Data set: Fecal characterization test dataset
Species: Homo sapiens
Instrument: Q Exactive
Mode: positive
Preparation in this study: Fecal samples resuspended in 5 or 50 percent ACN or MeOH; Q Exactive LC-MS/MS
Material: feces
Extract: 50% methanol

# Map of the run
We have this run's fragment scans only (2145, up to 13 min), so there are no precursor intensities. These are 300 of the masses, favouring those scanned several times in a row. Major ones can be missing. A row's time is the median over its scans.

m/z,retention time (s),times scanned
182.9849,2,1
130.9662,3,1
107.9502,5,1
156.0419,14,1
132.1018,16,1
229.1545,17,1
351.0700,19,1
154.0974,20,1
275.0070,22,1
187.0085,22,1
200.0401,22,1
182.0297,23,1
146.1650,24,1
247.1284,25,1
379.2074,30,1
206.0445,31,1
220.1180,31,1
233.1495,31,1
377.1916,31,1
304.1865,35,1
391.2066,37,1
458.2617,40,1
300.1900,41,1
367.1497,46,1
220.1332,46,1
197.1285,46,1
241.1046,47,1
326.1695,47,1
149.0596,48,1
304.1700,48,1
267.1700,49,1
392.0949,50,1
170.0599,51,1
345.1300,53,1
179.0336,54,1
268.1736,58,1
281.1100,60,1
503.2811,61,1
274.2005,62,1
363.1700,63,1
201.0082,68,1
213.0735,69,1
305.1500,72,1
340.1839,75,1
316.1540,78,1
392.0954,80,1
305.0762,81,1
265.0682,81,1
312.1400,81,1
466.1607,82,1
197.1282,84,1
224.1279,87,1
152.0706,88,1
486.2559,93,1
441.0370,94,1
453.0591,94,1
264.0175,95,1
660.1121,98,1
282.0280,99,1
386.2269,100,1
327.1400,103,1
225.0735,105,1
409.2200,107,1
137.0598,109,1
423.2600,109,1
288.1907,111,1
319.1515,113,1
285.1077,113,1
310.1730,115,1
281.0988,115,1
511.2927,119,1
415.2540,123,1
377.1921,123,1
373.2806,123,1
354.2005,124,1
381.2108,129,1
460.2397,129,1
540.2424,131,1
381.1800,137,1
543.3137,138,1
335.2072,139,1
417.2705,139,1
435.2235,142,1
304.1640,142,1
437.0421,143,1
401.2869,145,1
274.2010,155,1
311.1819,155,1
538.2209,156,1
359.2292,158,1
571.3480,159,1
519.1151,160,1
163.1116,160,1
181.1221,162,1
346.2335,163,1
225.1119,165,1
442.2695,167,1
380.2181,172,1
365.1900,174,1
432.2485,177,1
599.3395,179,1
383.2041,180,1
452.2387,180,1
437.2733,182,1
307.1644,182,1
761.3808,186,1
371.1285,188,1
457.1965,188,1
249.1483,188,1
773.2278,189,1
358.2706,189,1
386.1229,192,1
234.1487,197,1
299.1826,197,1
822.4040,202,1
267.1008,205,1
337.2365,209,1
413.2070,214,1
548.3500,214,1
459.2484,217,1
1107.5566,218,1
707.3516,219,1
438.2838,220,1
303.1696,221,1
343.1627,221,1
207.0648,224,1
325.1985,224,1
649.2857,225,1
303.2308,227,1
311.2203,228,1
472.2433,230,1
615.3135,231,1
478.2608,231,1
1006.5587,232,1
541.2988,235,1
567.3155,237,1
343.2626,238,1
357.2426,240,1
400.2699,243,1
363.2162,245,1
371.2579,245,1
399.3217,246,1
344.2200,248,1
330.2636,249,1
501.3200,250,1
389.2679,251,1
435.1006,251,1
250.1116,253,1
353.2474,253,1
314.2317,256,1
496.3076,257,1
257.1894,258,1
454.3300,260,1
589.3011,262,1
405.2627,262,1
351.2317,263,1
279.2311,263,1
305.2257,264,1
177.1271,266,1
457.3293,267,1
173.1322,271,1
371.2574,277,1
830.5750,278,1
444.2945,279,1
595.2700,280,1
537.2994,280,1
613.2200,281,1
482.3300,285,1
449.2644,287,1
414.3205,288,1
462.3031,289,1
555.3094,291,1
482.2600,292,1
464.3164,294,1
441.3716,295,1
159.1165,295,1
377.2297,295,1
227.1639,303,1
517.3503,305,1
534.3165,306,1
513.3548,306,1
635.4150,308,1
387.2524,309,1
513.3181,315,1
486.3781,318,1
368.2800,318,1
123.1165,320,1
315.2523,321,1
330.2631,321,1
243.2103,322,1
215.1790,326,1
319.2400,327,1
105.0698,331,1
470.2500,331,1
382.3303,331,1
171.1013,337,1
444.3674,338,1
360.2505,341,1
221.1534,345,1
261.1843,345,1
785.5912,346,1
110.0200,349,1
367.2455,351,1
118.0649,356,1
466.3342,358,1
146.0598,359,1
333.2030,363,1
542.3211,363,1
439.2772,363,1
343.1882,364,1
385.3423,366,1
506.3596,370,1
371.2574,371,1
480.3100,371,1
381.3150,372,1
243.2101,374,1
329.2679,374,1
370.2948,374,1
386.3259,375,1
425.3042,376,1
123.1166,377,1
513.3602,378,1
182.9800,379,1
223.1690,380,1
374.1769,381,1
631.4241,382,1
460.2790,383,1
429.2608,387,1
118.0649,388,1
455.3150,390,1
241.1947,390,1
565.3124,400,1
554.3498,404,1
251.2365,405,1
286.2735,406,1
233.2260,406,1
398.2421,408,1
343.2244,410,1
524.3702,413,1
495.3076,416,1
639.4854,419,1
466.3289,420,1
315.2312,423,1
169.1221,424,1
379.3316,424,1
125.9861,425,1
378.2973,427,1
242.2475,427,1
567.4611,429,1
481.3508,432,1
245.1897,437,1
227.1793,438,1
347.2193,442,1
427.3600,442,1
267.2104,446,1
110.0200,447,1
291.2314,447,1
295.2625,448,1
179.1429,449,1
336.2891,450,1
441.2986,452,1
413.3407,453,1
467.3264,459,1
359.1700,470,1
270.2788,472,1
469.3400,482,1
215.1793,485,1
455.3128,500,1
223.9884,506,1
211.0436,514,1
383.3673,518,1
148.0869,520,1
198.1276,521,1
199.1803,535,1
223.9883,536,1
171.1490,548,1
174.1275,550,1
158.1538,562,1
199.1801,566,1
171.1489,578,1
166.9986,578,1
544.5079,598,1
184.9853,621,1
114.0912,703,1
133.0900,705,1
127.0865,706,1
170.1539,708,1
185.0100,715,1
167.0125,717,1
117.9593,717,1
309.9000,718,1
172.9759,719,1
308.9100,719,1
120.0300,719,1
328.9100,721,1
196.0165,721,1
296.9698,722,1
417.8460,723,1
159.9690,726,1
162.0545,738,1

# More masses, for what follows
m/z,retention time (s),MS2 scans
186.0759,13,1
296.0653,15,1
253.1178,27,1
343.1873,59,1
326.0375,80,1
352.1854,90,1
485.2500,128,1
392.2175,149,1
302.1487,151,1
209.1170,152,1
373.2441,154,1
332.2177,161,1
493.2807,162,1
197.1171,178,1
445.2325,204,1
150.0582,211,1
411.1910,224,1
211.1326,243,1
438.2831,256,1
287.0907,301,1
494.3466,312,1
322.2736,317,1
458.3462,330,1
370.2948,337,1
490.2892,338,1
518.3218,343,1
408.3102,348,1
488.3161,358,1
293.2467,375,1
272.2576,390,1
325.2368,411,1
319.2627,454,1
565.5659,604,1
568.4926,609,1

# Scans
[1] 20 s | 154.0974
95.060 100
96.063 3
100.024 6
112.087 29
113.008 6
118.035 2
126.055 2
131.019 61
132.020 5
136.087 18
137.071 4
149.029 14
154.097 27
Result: [M+H]+, C7H11N3O, CC(=O)NCCc1c[nH]cn1, N-Acetylhistamine [level 2]. Belongs to Organic acids and derivatives > Carboxylic acids and derivatives.

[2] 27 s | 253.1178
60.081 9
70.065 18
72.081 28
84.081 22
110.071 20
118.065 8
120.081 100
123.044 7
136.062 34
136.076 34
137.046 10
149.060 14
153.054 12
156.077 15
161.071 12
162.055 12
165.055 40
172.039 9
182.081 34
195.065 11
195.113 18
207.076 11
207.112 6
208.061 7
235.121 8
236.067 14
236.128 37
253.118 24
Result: Mass differences fit C2H6O to 207.076, C3H9NO2 to 162.055. Tentatively H-Phe-Ser-OH, NC(Cc1ccccc1)C(=O)NC(CO)C(=O)O or a related isomer (C12H16N2O4, [M+H]+). Confidence 0.52. Class: Carboxylic acids and derivatives.
Chance of each structure for C12H16N2O4 [M+H]+: H-Phe-Ser-OH, NC(Cc1ccccc1)C(=O)NC(CO)C(=O)O: 0.40 | CC(N)C(=O)NC(Cc1ccc(O)cc1)C(=O)O: 0.07 | other: 0.53

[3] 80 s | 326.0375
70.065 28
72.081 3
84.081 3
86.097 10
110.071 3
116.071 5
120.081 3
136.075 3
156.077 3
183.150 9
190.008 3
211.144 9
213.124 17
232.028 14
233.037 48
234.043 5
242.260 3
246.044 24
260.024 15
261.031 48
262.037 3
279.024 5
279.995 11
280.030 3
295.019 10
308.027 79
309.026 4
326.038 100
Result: Mass differences fit H2O to 308.027, C2H6O to 279.995. Likely Urothion, CSc1c(C(O)CO)sc2nc3nc(N)[nH]c(=O)c3nc12 (C11H11N5O3S2, [M+H]+). Confidence 0.77. Class: Pteridines and derivatives.
Chance of each structure for C11H11N5O3S2 [M+H]+: Urothion, CSc1c(C(O)CO)sc2nc3nc(N)[nH]c(=O)c3nc12: 0.77 | other: 0.23

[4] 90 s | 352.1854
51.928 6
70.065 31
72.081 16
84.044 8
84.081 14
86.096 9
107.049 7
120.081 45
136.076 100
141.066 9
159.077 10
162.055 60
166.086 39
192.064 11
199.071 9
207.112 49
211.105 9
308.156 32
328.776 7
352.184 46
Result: Tentatively Ala-Tyr-Val, CC(N)C(=O)NC(Cc1ccc(O)cc1)C(=O)NC(C(=O)O)C(C)C or a related isomer (C17H25N3O5, [M+H]+). Confidence 0.50.
Chance of each structure for C17H25N3O5 [M+H]+: Ala-Tyr-Val, CC(N)C(=O)NC(Cc1ccc(O)cc1)C(=O)NC(C(=O)O)C(C)C: 0.07 | Tyr-Ala-Val, CC(NC(=O)C(N)Cc1ccc(O)cc1)C(=O)NC(C(=O)O)C(C)C: 0.04 | other: 0.89

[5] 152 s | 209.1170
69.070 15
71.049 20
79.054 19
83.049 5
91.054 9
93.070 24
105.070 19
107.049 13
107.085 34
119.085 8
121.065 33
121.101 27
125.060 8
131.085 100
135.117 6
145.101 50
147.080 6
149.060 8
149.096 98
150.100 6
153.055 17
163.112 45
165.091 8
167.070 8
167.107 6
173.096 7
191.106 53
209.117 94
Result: Mass differences fit H2O to 191.106, CH2O2 to 163.112, C2H4O2 to 149.096, CH2O2 + H2O to 145.101. Tentatively 12-hydroxyjasmonic acid, O=C(O)CC1CCC(=O)C1CC=CCCO or a related isomer (C12H18O4, [M+H-H2O]+). Confidence 0.65.
Chance of each structure for C12H18O4 [M+H-H2O]+: 12-hydroxyjasmonic acid, O=C(O)CC1CCC(=O)C1CC=CCCO: 0.23 | 4'-hydroxyjasmonic acid, CC(O)C=CCC1C(=O)CCC1CC(=O)O: 0.06 | other: 0.71

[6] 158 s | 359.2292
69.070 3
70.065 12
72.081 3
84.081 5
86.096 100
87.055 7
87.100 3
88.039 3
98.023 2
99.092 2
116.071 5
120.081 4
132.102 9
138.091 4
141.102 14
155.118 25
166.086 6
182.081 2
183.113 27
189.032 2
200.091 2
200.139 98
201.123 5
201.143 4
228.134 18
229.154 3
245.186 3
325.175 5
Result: Tentatively Asn-Leu-Ile, CCC(C)C(NC(=O)C(CC(C)C)NC(=O)C(N)CC(N)=O)C(=O)O or a related isomer (C16H30N4O5, [M+H]+). Confidence 0.52. Class: Polypeptides.

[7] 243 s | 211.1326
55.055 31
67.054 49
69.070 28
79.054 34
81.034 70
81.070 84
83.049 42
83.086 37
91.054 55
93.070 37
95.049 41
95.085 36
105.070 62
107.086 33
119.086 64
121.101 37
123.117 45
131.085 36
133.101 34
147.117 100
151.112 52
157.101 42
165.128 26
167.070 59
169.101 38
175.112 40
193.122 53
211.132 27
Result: Mass differences fit H2O to 193.122, 3 H2O to 157.101, C2H4O2 to 151.112, CH2O2 + H2O to 147.117. A weak lead: FA 12:2;O2, C12H20O4, [M+H-H2O]+. Confidence 0.56.

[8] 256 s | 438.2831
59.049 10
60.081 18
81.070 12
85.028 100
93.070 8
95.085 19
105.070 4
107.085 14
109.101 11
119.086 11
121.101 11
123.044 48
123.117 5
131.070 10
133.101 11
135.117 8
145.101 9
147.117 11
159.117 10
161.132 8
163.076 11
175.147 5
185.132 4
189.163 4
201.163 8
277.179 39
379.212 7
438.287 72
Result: Level 3: CAR 17:4;O2 | C24H39NO6 | [M+H]+. Only the carbons, unsaturation and extra oxygens of the chain are known.

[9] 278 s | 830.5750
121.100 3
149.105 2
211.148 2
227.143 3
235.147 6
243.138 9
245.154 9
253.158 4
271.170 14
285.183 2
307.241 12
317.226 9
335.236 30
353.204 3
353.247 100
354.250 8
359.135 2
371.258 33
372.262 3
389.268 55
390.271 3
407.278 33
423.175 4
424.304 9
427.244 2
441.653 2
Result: Tentatively 3-Dehydrocholic acid, CC(CCC(=O)O)C1CCC2C3C(O)CC4CC(=O)CCC4(C)C3CC(O)C12C or a related isomer (C24H38O5, [2M+NH4]+). Another ion of the same compound would help confirm this. Confidence 0.63.

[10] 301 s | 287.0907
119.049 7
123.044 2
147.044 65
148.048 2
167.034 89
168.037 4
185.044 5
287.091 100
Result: [M+H]+, C16H14O5, COc1cc(O)c2c(c1)OC(c1ccc(O)cc1)CC2=O, Sakuranetin [level 2] Regioisomers cannot be ruled out by MS2. (Flavonoids)

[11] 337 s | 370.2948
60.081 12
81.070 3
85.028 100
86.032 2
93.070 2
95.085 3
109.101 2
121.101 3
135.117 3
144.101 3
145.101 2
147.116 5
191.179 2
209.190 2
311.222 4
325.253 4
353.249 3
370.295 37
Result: Level 3: CAR 14:1 | C21H39NO4 | [M+H]+. The chain is known only by its carbons and double bonds.

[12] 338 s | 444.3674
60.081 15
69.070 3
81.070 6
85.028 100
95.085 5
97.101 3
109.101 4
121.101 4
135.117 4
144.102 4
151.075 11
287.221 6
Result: Fragments are those of a acylcarnitine. Mass fits CAR 18:0;O, C25H49NO5, as [M+H]+. Only the carbons, unsaturation and extra oxygens of the chain are known.

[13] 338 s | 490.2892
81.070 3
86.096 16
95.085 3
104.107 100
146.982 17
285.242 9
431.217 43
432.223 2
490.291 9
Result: [M+Na]+ of LPC 14:0, C22H46NO7P; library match, given at the level the spectrum supports. Compound class: lysophosphatidylcholine.

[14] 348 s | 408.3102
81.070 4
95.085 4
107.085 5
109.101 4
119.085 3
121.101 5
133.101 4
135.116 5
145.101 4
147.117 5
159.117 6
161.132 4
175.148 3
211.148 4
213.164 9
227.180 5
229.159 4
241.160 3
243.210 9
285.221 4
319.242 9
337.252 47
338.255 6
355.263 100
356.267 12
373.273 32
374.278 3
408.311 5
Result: Mass differences fit H2O + NH3 to 373.273. Tentatively 7alpha-hydroxy-3-oxo-5beta-cholan-24-oate, CC(CCC(=O)O)C1CCC2C3C(O)CC4CC(=O)CCC4(C)C3CCC12C or a related isomer (C24H38O4, [M+NH4]+). Confidence 0.68. Class: Steroids and steroid derivatives.

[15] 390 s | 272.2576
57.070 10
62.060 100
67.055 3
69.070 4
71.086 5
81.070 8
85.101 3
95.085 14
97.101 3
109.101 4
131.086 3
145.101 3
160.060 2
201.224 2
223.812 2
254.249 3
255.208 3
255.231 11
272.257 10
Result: Putatively Myristoyl Ethanolamide (C16H33NO2, [M+H]+): CCCCCCCCCCCCCC(=O)NCCO Shorthand NAE 14:0. Branching and double-bond position are not determined by this spectrum. Class: Organic nitrogen compounds / Organonitrogen compounds.

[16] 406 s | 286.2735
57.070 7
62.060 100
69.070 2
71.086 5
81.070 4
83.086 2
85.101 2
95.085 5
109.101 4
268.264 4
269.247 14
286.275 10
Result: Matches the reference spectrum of Pentadecanoyl Ethanolamide. Formula C17H35NO2, ion [M+H]+, structure CCCCCCCCCCCCCCC(=O)NCCO. Lipid shorthand: NAE 15:0. Chain, branch and double-bond positions are not determined. Compound class: Organonitrogen compounds.

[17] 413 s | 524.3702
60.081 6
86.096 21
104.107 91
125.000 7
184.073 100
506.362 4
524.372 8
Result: Fragments are those of a lysophosphatidylcholine. Mass fits LPC 18:0, C26H54NO7P, as [M+H]+.

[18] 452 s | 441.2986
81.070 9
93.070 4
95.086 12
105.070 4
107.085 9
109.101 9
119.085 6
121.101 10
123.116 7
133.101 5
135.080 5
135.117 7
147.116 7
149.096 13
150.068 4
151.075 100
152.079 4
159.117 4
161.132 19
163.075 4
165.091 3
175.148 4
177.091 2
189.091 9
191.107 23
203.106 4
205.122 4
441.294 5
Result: Tentatively 13'-carboxy-gamma-tocotrienol, CC(=CCCC(C)=CCCC1(C)CCc2cc(O)c(C)c(C)c2O1)CCC=C(C)C(=O)O or a related isomer (C28H40O4, [M+H]+). Confidence 0.52. Class: Prenol lipids.
Chance of each structure for C28H40O4 [M+H]+: 13'-carboxy-gamma-tocotrienol, CC(=CCCC(C)=CCCC1(C)CCc2cc(O)c(C)c(C)c2O1)CCC=C(C)C(=O)O: 0.41 | CC(=CCCC(C)=CCCC1(C)CCc2c(C)c(O)cc(C)c2O1)CCC=C(C)C(=O)O: 0.05 | other: 0.54

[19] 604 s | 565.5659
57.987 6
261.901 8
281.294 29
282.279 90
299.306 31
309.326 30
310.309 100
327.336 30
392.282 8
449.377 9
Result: Likely N-[2-(hexadecanoylamino)ethyl]octadecanamide, CCCCCCCCCCCCCCCCCC(=O)NCCNC(=O)CCCCCCCCCCCCCCC or a close isomer (C36H72N2O2, [M+H]+). Confidence 0.73. Class: Fatty Acyls.

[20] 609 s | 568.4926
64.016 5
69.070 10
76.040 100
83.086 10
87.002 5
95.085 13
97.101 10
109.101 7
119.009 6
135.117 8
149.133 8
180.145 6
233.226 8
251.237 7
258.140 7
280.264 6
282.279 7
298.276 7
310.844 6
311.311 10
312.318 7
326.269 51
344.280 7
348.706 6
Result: Tentatively CC(C)CCCCCCCCCCCC(=O)OC(CCCCCCCCCCCC(C)C)CC(=O)NCC(=O)O or a related isomer (C34H65NO5, [M+H]+). Confidence 0.51. Class: Carboxylic acids and derivatives.

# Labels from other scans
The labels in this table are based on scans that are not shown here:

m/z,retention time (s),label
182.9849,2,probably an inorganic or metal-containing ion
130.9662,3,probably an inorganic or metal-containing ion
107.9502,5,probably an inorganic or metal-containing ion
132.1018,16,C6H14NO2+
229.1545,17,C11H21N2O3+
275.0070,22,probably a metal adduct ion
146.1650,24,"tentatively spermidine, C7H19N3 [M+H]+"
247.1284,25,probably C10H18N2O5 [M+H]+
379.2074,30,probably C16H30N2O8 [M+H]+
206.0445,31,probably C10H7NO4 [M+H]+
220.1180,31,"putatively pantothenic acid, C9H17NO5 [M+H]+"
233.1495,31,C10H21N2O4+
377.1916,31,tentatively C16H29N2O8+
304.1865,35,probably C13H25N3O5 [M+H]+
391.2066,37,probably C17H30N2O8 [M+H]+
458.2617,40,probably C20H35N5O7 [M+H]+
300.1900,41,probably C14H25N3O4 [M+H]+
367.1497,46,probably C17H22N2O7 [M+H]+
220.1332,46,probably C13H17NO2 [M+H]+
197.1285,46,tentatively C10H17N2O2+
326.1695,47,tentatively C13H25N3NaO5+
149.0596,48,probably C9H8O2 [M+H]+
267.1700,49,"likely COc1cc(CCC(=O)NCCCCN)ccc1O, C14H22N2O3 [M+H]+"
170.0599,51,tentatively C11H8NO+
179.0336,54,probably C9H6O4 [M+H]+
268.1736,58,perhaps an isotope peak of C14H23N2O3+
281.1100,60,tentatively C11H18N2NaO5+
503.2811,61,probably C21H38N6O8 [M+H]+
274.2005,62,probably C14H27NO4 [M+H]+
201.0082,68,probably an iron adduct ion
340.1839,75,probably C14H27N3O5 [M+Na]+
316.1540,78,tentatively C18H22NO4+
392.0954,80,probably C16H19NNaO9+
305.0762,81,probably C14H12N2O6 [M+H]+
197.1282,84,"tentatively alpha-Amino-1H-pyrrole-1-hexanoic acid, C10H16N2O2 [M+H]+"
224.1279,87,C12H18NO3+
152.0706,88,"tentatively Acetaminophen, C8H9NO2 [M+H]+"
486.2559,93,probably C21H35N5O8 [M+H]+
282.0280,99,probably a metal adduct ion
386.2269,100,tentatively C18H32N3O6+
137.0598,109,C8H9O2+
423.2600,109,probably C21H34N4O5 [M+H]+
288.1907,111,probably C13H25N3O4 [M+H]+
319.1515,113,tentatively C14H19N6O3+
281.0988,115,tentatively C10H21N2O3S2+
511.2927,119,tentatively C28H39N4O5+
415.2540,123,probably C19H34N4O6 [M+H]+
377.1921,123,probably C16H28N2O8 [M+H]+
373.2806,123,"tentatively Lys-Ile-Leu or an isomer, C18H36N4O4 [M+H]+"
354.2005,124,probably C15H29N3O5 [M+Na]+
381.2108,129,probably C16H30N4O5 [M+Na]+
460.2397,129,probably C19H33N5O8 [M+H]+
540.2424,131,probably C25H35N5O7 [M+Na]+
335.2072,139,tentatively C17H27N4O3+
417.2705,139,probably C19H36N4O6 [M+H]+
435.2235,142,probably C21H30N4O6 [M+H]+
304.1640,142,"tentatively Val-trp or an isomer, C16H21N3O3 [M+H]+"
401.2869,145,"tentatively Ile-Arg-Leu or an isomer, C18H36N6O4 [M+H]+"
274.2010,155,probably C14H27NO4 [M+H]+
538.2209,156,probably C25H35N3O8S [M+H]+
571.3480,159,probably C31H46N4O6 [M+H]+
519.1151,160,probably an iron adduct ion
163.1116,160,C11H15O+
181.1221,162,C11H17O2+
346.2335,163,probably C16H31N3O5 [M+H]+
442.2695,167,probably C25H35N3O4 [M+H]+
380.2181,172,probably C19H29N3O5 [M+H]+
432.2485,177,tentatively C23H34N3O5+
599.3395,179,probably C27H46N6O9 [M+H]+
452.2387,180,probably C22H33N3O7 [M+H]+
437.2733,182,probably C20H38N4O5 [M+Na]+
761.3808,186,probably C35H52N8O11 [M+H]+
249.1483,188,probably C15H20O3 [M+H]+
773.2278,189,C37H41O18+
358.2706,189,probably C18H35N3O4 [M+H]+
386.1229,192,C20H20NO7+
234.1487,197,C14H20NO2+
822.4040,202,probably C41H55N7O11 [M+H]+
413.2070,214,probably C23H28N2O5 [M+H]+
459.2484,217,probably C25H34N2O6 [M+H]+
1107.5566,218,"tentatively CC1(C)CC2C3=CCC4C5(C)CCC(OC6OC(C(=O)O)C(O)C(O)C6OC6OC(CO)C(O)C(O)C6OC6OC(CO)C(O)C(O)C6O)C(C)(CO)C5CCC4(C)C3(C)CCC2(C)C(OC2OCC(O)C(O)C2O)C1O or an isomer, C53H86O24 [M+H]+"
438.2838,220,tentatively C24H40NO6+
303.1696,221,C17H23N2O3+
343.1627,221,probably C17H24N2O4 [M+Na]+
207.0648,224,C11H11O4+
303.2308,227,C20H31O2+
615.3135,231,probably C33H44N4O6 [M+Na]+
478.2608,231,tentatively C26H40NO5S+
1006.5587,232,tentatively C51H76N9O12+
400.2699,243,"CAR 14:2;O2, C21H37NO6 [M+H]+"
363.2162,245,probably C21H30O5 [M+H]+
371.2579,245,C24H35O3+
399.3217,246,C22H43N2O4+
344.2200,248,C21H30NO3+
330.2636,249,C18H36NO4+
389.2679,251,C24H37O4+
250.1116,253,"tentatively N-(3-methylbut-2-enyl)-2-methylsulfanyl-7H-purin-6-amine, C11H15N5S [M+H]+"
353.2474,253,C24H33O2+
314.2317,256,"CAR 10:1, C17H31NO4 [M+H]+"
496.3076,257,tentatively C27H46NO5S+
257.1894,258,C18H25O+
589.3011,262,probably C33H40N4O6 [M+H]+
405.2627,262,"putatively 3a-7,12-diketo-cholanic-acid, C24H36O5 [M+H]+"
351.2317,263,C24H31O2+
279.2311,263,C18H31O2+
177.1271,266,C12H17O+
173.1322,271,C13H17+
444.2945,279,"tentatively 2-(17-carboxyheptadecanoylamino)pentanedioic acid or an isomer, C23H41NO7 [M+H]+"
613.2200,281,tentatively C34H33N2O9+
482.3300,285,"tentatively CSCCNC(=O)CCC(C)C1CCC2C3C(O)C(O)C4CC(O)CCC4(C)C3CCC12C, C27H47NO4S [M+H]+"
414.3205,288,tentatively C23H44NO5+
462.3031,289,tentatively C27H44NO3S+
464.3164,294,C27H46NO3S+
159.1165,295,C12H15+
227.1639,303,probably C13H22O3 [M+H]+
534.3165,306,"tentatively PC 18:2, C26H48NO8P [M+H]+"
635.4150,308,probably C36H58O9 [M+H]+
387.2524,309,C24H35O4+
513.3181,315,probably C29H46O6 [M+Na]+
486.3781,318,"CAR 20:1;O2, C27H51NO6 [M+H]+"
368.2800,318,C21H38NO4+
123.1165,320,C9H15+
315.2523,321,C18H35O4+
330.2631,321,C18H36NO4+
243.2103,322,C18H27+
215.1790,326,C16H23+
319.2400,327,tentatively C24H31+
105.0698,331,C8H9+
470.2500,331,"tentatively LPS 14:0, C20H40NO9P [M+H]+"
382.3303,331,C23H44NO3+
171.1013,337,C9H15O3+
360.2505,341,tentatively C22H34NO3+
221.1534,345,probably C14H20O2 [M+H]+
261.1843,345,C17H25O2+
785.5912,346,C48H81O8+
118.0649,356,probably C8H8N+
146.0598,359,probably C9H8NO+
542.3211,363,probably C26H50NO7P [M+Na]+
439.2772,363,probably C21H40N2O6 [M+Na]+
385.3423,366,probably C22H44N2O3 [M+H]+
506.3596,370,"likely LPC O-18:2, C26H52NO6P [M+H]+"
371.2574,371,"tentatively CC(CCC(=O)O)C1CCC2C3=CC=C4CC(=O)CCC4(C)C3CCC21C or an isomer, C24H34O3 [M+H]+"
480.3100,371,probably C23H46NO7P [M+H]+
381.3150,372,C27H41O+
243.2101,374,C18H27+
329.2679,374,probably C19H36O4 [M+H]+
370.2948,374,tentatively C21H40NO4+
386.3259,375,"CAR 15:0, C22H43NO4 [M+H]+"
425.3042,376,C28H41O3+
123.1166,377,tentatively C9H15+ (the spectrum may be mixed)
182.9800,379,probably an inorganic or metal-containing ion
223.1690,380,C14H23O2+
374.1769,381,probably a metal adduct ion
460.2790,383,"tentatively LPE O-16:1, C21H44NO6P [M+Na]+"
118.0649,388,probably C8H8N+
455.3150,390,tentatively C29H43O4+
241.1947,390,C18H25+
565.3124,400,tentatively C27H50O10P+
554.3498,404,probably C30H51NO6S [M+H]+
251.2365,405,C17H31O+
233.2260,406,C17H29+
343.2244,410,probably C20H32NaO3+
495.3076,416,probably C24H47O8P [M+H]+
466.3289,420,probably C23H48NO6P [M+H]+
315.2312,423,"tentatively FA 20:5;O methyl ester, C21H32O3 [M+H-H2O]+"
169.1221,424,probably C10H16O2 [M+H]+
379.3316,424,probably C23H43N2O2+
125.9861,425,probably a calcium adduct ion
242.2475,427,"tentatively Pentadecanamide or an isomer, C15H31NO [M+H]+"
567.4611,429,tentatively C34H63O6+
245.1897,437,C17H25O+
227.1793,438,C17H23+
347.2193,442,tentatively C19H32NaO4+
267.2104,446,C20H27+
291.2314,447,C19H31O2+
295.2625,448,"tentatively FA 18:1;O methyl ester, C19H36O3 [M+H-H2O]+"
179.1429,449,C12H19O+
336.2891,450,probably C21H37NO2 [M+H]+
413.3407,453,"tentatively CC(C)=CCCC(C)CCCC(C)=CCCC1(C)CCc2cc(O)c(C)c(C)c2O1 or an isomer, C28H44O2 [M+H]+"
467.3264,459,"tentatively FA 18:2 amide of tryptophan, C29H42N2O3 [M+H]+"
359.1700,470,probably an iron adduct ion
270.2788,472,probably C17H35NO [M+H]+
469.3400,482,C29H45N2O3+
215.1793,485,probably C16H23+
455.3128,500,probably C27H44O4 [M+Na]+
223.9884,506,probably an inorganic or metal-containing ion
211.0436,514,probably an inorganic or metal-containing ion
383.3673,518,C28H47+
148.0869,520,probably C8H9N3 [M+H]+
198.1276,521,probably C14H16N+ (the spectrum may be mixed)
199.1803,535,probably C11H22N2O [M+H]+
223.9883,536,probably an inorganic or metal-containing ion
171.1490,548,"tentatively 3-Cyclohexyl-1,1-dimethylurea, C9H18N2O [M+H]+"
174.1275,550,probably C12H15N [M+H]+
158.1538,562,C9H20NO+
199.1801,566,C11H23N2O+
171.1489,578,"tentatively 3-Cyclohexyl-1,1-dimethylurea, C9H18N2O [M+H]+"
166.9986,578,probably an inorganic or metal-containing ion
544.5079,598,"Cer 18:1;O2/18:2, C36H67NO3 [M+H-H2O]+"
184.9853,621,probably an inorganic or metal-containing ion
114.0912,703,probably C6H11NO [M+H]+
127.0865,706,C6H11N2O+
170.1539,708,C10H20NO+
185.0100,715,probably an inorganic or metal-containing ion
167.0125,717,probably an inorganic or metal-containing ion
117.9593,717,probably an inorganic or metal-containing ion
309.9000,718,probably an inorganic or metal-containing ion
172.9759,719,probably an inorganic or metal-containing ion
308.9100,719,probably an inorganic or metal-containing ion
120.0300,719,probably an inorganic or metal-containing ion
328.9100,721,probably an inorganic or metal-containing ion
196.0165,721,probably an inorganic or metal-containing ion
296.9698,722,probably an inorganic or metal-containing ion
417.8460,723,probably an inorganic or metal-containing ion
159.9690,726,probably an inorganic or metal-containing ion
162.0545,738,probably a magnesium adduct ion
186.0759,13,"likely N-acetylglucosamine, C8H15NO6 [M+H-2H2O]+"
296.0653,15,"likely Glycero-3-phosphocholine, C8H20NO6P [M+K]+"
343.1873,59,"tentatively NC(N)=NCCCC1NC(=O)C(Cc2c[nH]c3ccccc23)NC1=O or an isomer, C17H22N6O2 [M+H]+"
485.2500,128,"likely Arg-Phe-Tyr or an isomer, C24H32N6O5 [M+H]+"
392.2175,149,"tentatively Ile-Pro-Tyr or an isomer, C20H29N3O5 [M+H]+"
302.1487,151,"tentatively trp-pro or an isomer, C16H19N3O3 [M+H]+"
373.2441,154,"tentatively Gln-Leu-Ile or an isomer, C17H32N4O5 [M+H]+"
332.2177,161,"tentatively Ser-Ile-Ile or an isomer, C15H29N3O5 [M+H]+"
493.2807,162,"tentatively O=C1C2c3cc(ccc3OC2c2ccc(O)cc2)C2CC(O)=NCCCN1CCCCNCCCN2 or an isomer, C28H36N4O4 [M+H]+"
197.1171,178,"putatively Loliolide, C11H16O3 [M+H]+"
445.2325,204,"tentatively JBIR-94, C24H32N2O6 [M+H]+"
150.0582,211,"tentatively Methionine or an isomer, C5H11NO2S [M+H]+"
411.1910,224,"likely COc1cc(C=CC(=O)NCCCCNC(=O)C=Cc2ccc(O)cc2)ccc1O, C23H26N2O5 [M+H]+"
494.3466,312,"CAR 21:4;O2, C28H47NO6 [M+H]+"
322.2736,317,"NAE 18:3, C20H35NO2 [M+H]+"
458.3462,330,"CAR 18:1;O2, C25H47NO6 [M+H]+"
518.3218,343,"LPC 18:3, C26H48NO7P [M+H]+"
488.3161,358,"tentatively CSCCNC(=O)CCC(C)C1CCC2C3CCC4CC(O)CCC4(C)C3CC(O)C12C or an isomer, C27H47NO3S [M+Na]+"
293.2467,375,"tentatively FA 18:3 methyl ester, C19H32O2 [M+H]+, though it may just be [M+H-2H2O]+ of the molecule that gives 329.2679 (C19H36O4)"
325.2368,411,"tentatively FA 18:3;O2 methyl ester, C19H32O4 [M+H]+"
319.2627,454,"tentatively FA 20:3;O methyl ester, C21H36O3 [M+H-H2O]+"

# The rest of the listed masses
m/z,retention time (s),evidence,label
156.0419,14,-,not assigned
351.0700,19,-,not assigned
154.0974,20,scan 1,"putatively N-Acetylhistamine, C7H11N3O [M+H]+"
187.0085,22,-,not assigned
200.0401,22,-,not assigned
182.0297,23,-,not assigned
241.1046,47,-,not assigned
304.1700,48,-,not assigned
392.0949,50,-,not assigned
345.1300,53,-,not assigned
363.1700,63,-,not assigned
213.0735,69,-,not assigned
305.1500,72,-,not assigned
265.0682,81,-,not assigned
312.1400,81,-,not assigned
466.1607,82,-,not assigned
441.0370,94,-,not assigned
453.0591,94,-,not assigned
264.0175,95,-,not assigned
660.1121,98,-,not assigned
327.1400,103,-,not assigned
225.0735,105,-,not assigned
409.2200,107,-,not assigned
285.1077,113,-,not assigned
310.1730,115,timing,probably [M+Na]+ of the molecule that gives 288.1907 (C13H25N3O4)
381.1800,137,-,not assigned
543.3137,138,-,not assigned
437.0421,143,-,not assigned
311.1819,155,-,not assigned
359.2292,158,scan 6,"tentatively Asn-Leu-Ile or an isomer, C16H30N4O5 [M+H]+"
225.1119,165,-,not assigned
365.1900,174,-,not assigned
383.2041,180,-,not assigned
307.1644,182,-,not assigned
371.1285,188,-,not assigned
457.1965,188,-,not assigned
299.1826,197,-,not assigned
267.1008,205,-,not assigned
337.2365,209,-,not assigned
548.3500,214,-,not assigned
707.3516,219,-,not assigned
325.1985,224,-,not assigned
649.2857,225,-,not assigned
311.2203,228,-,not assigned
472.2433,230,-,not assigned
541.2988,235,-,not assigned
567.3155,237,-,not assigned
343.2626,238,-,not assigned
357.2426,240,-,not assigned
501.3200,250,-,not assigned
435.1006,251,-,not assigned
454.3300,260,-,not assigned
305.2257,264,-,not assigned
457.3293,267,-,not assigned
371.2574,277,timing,probably [M+H-2H2O]+ of the molecule that gives 830.5750 (tentatively 3-Dehydrocholic acid or an isomer)
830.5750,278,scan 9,"tentatively 3-Dehydrocholic acid or an isomer, C24H38O5 [2M+NH4]+"
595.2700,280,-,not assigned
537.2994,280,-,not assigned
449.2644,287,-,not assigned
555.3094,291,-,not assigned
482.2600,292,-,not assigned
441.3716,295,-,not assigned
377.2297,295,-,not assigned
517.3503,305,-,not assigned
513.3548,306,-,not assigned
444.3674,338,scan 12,"CAR 18:0;O, C25H49NO5 [M+H]+"
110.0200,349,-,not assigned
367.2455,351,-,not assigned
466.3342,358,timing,probably [M+H]+ of the molecule that gives 488.3161 (C27H47NO3S)
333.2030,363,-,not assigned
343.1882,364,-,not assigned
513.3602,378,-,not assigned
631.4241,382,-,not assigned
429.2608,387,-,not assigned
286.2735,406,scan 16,"putatively Pentadecanoyl Ethanolamide or an isomer, C17H35NO2 [M+H]+"
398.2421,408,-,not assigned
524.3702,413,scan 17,"LPC 18:0, C26H54NO7P [M+H]+"
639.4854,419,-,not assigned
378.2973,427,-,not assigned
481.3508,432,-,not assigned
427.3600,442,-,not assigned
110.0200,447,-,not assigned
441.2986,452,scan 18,"tentatively 13'-carboxy-gamma-tocotrienol or an isomer, C28H40O4 [M+H]+"
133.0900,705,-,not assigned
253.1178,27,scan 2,"tentatively H-Phe-Ser-OH or an isomer, C12H16N2O4 [M+H]+"
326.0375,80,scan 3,"likely Urothion, C11H11N5O3S2 [M+H]+"
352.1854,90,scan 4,"tentatively Ala-Tyr-Val or an isomer, C17H25N3O5 [M+H]+"
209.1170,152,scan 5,"tentatively 12-hydroxyjasmonic acid or an isomer, C12H18O4 [M+H-H2O]+"
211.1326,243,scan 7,"tentatively FA 12:2;O2, C12H20O4 [M+H-H2O]+"
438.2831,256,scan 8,"CAR 17:4;O2, C24H39NO6 [M+H]+"
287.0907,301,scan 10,"putatively Sakuranetin, C16H14O5 [M+H]+"
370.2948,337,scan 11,"CAR 14:1, C21H39NO4 [M+H]+"
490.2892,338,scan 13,"putatively LPC 14:0, C22H46NO7P [M+Na]+"
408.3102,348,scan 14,"tentatively 7alpha-hydroxy-3-oxo-5beta-cholan-24-oate or an isomer, C24H38O4 [M+NH4]+"
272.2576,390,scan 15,"putatively Myristoyl Ethanolamide or an isomer, C16H33NO2 [M+H]+"
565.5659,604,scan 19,"likely N-[2-(hexadecanoylamino)ethyl]octadecanamide or an isomer, C36H72N2O2 [M+H]+, usually a lab contaminant"
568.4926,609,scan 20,"tentatively CC(C)CCCCCCCCCCCC(=O)OC(CCCCCCCCCCCC(C)C)CC(=O)NCC(=O)O or an isomer, C34H65NO5 [M+H]+"

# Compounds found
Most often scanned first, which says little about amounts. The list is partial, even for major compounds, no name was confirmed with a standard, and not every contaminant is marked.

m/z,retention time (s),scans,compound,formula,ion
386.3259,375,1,CAR 15:0,C22H43NO4,[M+H]+
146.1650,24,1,tentatively spermidine,C7H19N3,[M+H]+
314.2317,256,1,CAR 10:1,C17H31NO4,[M+H]+
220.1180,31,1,putatively pantothenic acid,C9H17NO5,[M+H]+
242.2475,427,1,tentatively Pentadecanamide or an isomer,C15H31NO,[M+H]+
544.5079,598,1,Cer 18:1;O2/18:2,C36H67NO3,[M+H-H2O]+
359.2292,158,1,tentatively Asn-Leu-Ile or an isomer,C16H30N4O5,[M+H]+
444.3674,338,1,CAR 18:0;O,C25H49NO5,[M+H]+
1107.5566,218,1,tentatively CC1(C)CC2C3=CCC4C5(C)CCC(OC6OC(C(=O)O)C(O)C(O)C6OC6OC(CO)C(O)C(O)C6OC6OC(CO)C(O)C(O)C6O)C(C)(CO)C5CCC4(C)C3(C)CCC2(C)C(OC2OCC(O)C(O)C2O)C1O or an isomer,C53H86O24,[M+H]+
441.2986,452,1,tentatively 13'-carboxy-gamma-tocotrienol or an isomer,C28H40O4,[M+H]+
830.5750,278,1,tentatively 3-Dehydrocholic acid or an isomer,C24H38O5,[2M+NH4]+
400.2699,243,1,CAR 14:2;O2,C21H37NO6,[M+H]+
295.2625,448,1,tentatively FA 18:1;O methyl ester,C19H36O3,[M+H-H2O]+
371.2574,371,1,tentatively CC(CCC(=O)O)C1CCC2C3=CC=C4CC(=O)CCC4(C)C3CCC21C or an isomer,C24H34O3,[M+H]+
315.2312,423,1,tentatively FA 20:5;O methyl ester,C21H32O3,[M+H-H2O]+
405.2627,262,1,"putatively 3a-7,12-diketo-cholanic-acid",C24H36O5,[M+H]+
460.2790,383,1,tentatively LPE O-16:1,C21H44NO6P,[M+Na]+
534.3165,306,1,tentatively PC 18:2,C26H48NO8P,[M+H]+
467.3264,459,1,tentatively FA 18:2 amide of tryptophan,C29H42N2O3,[M+H]+
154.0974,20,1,putatively N-Acetylhistamine,C7H11N3O,[M+H]+
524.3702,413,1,LPC 18:0,C26H54NO7P,[M+H]+
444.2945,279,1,tentatively 2-(17-carboxyheptadecanoylamino)pentanedioic acid or an isomer,C23H41NO7,[M+H]+
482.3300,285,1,tentatively CSCCNC(=O)CCC(C)C1CCC2C3C(O)C(O)C4CC(O)CCC4(C)C3CCC12C,C27H47NO4S,[M+H]+
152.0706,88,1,tentatively Acetaminophen,C8H9NO2,[M+H]+
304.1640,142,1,tentatively Val-trp or an isomer,C16H21N3O3,[M+H]+
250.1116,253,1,tentatively N-(3-methylbut-2-enyl)-2-methylsulfanyl-7H-purin-6-amine,C11H15N5S,[M+H]+
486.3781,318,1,CAR 20:1;O2,C27H51NO6,[M+H]+
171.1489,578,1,"tentatively 3-Cyclohexyl-1,1-dimethylurea",C9H18N2O,[M+H]+
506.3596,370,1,likely LPC O-18:2,C26H52NO6P,[M+H]+
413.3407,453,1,tentatively CC(C)=CCCC(C)CCCC(C)=CCCC1(C)CCc2cc(O)c(C)c(C)c2O1 or an isomer,C28H44O2,[M+H]+
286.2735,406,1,putatively Pentadecanoyl Ethanolamide or an isomer,C17H35NO2,[M+H]+
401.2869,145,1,tentatively Ile-Arg-Leu or an isomer,C18H36N6O4,[M+H]+
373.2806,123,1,tentatively Lys-Ile-Leu or an isomer,C18H36N4O4,[M+H]+
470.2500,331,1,tentatively LPS 14:0,C20H40NO9P,[M+H]+
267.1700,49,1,likely COc1cc(CCC(=O)NCCCCN)ccc1O,C14H22N2O3,[M+H]+
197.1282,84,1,tentatively alpha-Amino-1H-pyrrole-1-hexanoic acid,C10H16N2O2,[M+H]+
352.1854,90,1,tentatively Ala-Tyr-Val or an isomer,C17H25N3O5,[M+H]+
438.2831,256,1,CAR 17:4;O2,C24H39NO6,[M+H]+
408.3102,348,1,tentatively 7alpha-hydroxy-3-oxo-5beta-cholan-24-oate or an isomer,C24H38O4,[M+NH4]+
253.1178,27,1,tentatively H-Phe-Ser-OH or an isomer,C12H16N2O4,[M+H]+
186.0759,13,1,likely N-acetylglucosamine,C8H15NO6,[M+H-2H2O]+
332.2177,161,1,tentatively Ser-Ile-Ile or an isomer,C15H29N3O5,[M+H]+
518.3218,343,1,LPC 18:3,C26H48NO7P,[M+H]+
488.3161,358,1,tentatively CSCCNC(=O)CCC(C)C1CCC2C3CCC4CC(O)CCC4(C)C3CC(O)C12C or an isomer,C27H47NO3S,[M+Na]+
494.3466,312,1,CAR 21:4;O2,C28H47NO6,[M+H]+
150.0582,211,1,tentatively Methionine or an isomer,C5H11NO2S,[M+H]+
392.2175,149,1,tentatively Ile-Pro-Tyr or an isomer,C20H29N3O5,[M+H]+
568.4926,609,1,tentatively CC(C)CCCCCCCCCCCC(=O)OC(CCCCCCCCCCCC(C)C)CC(=O)NCC(=O)O or an isomer,C34H65NO5,[M+H]+
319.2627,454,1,tentatively FA 20:3;O methyl ester,C21H36O3,[M+H-H2O]+
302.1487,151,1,tentatively trp-pro or an isomer,C16H19N3O3,[M+H]+
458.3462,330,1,CAR 18:1;O2,C25H47NO6,[M+H]+
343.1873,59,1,tentatively NC(N)=NCCCC1NC(=O)C(Cc2c[nH]c3ccccc23)NC1=O or an isomer,C17H22N6O2,[M+H]+
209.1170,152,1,tentatively 12-hydroxyjasmonic acid or an isomer,C12H18O4,[M+H-H2O]+
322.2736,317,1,NAE 18:3,C20H35NO2,[M+H]+
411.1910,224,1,likely COc1cc(C=CC(=O)NCCCCNC(=O)C=Cc2ccc(O)cc2)ccc1O,C23H26N2O5,[M+H]+
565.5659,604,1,"likely N-[2-(hexadecanoylamino)ethyl]octadecanamide or an isomer, usually a lab contaminant",C36H72N2O2,[M+H]+
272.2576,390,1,putatively Myristoyl Ethanolamide or an isomer,C16H33NO2,[M+H]+
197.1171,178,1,putatively Loliolide,C11H16O3,[M+H]+
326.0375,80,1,likely Urothion,C11H11N5O3S2,[M+H]+
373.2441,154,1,tentatively Gln-Leu-Ile or an isomer,C17H32N4O5,[M+H]+
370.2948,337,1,CAR 14:1,C21H39NO4,[M+H]+
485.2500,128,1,likely Arg-Phe-Tyr or an isomer,C24H32N6O5,[M+H]+
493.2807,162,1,tentatively O=C1C2c3cc(ccc3OC2c2ccc(O)cc2)C2CC(O)=NCCCN1CCCCNCCCN2 or an isomer,C28H36N4O4,[M+H]+
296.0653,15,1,likely Glycero-3-phosphocholine,C8H20NO6P,[M+K]+
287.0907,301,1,putatively Sakuranetin,C16H14O5,[M+H]+
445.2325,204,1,tentatively JBIR-94,C24H32N2O6,[M+H]+
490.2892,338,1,putatively LPC 14:0,C22H46NO7P,[M+Na]+
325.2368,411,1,tentatively FA 18:3;O2 methyl ester,C19H32O4,[M+H]+
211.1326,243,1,tentatively FA 12:2;O2,C12H20O4,[M+H-H2O]+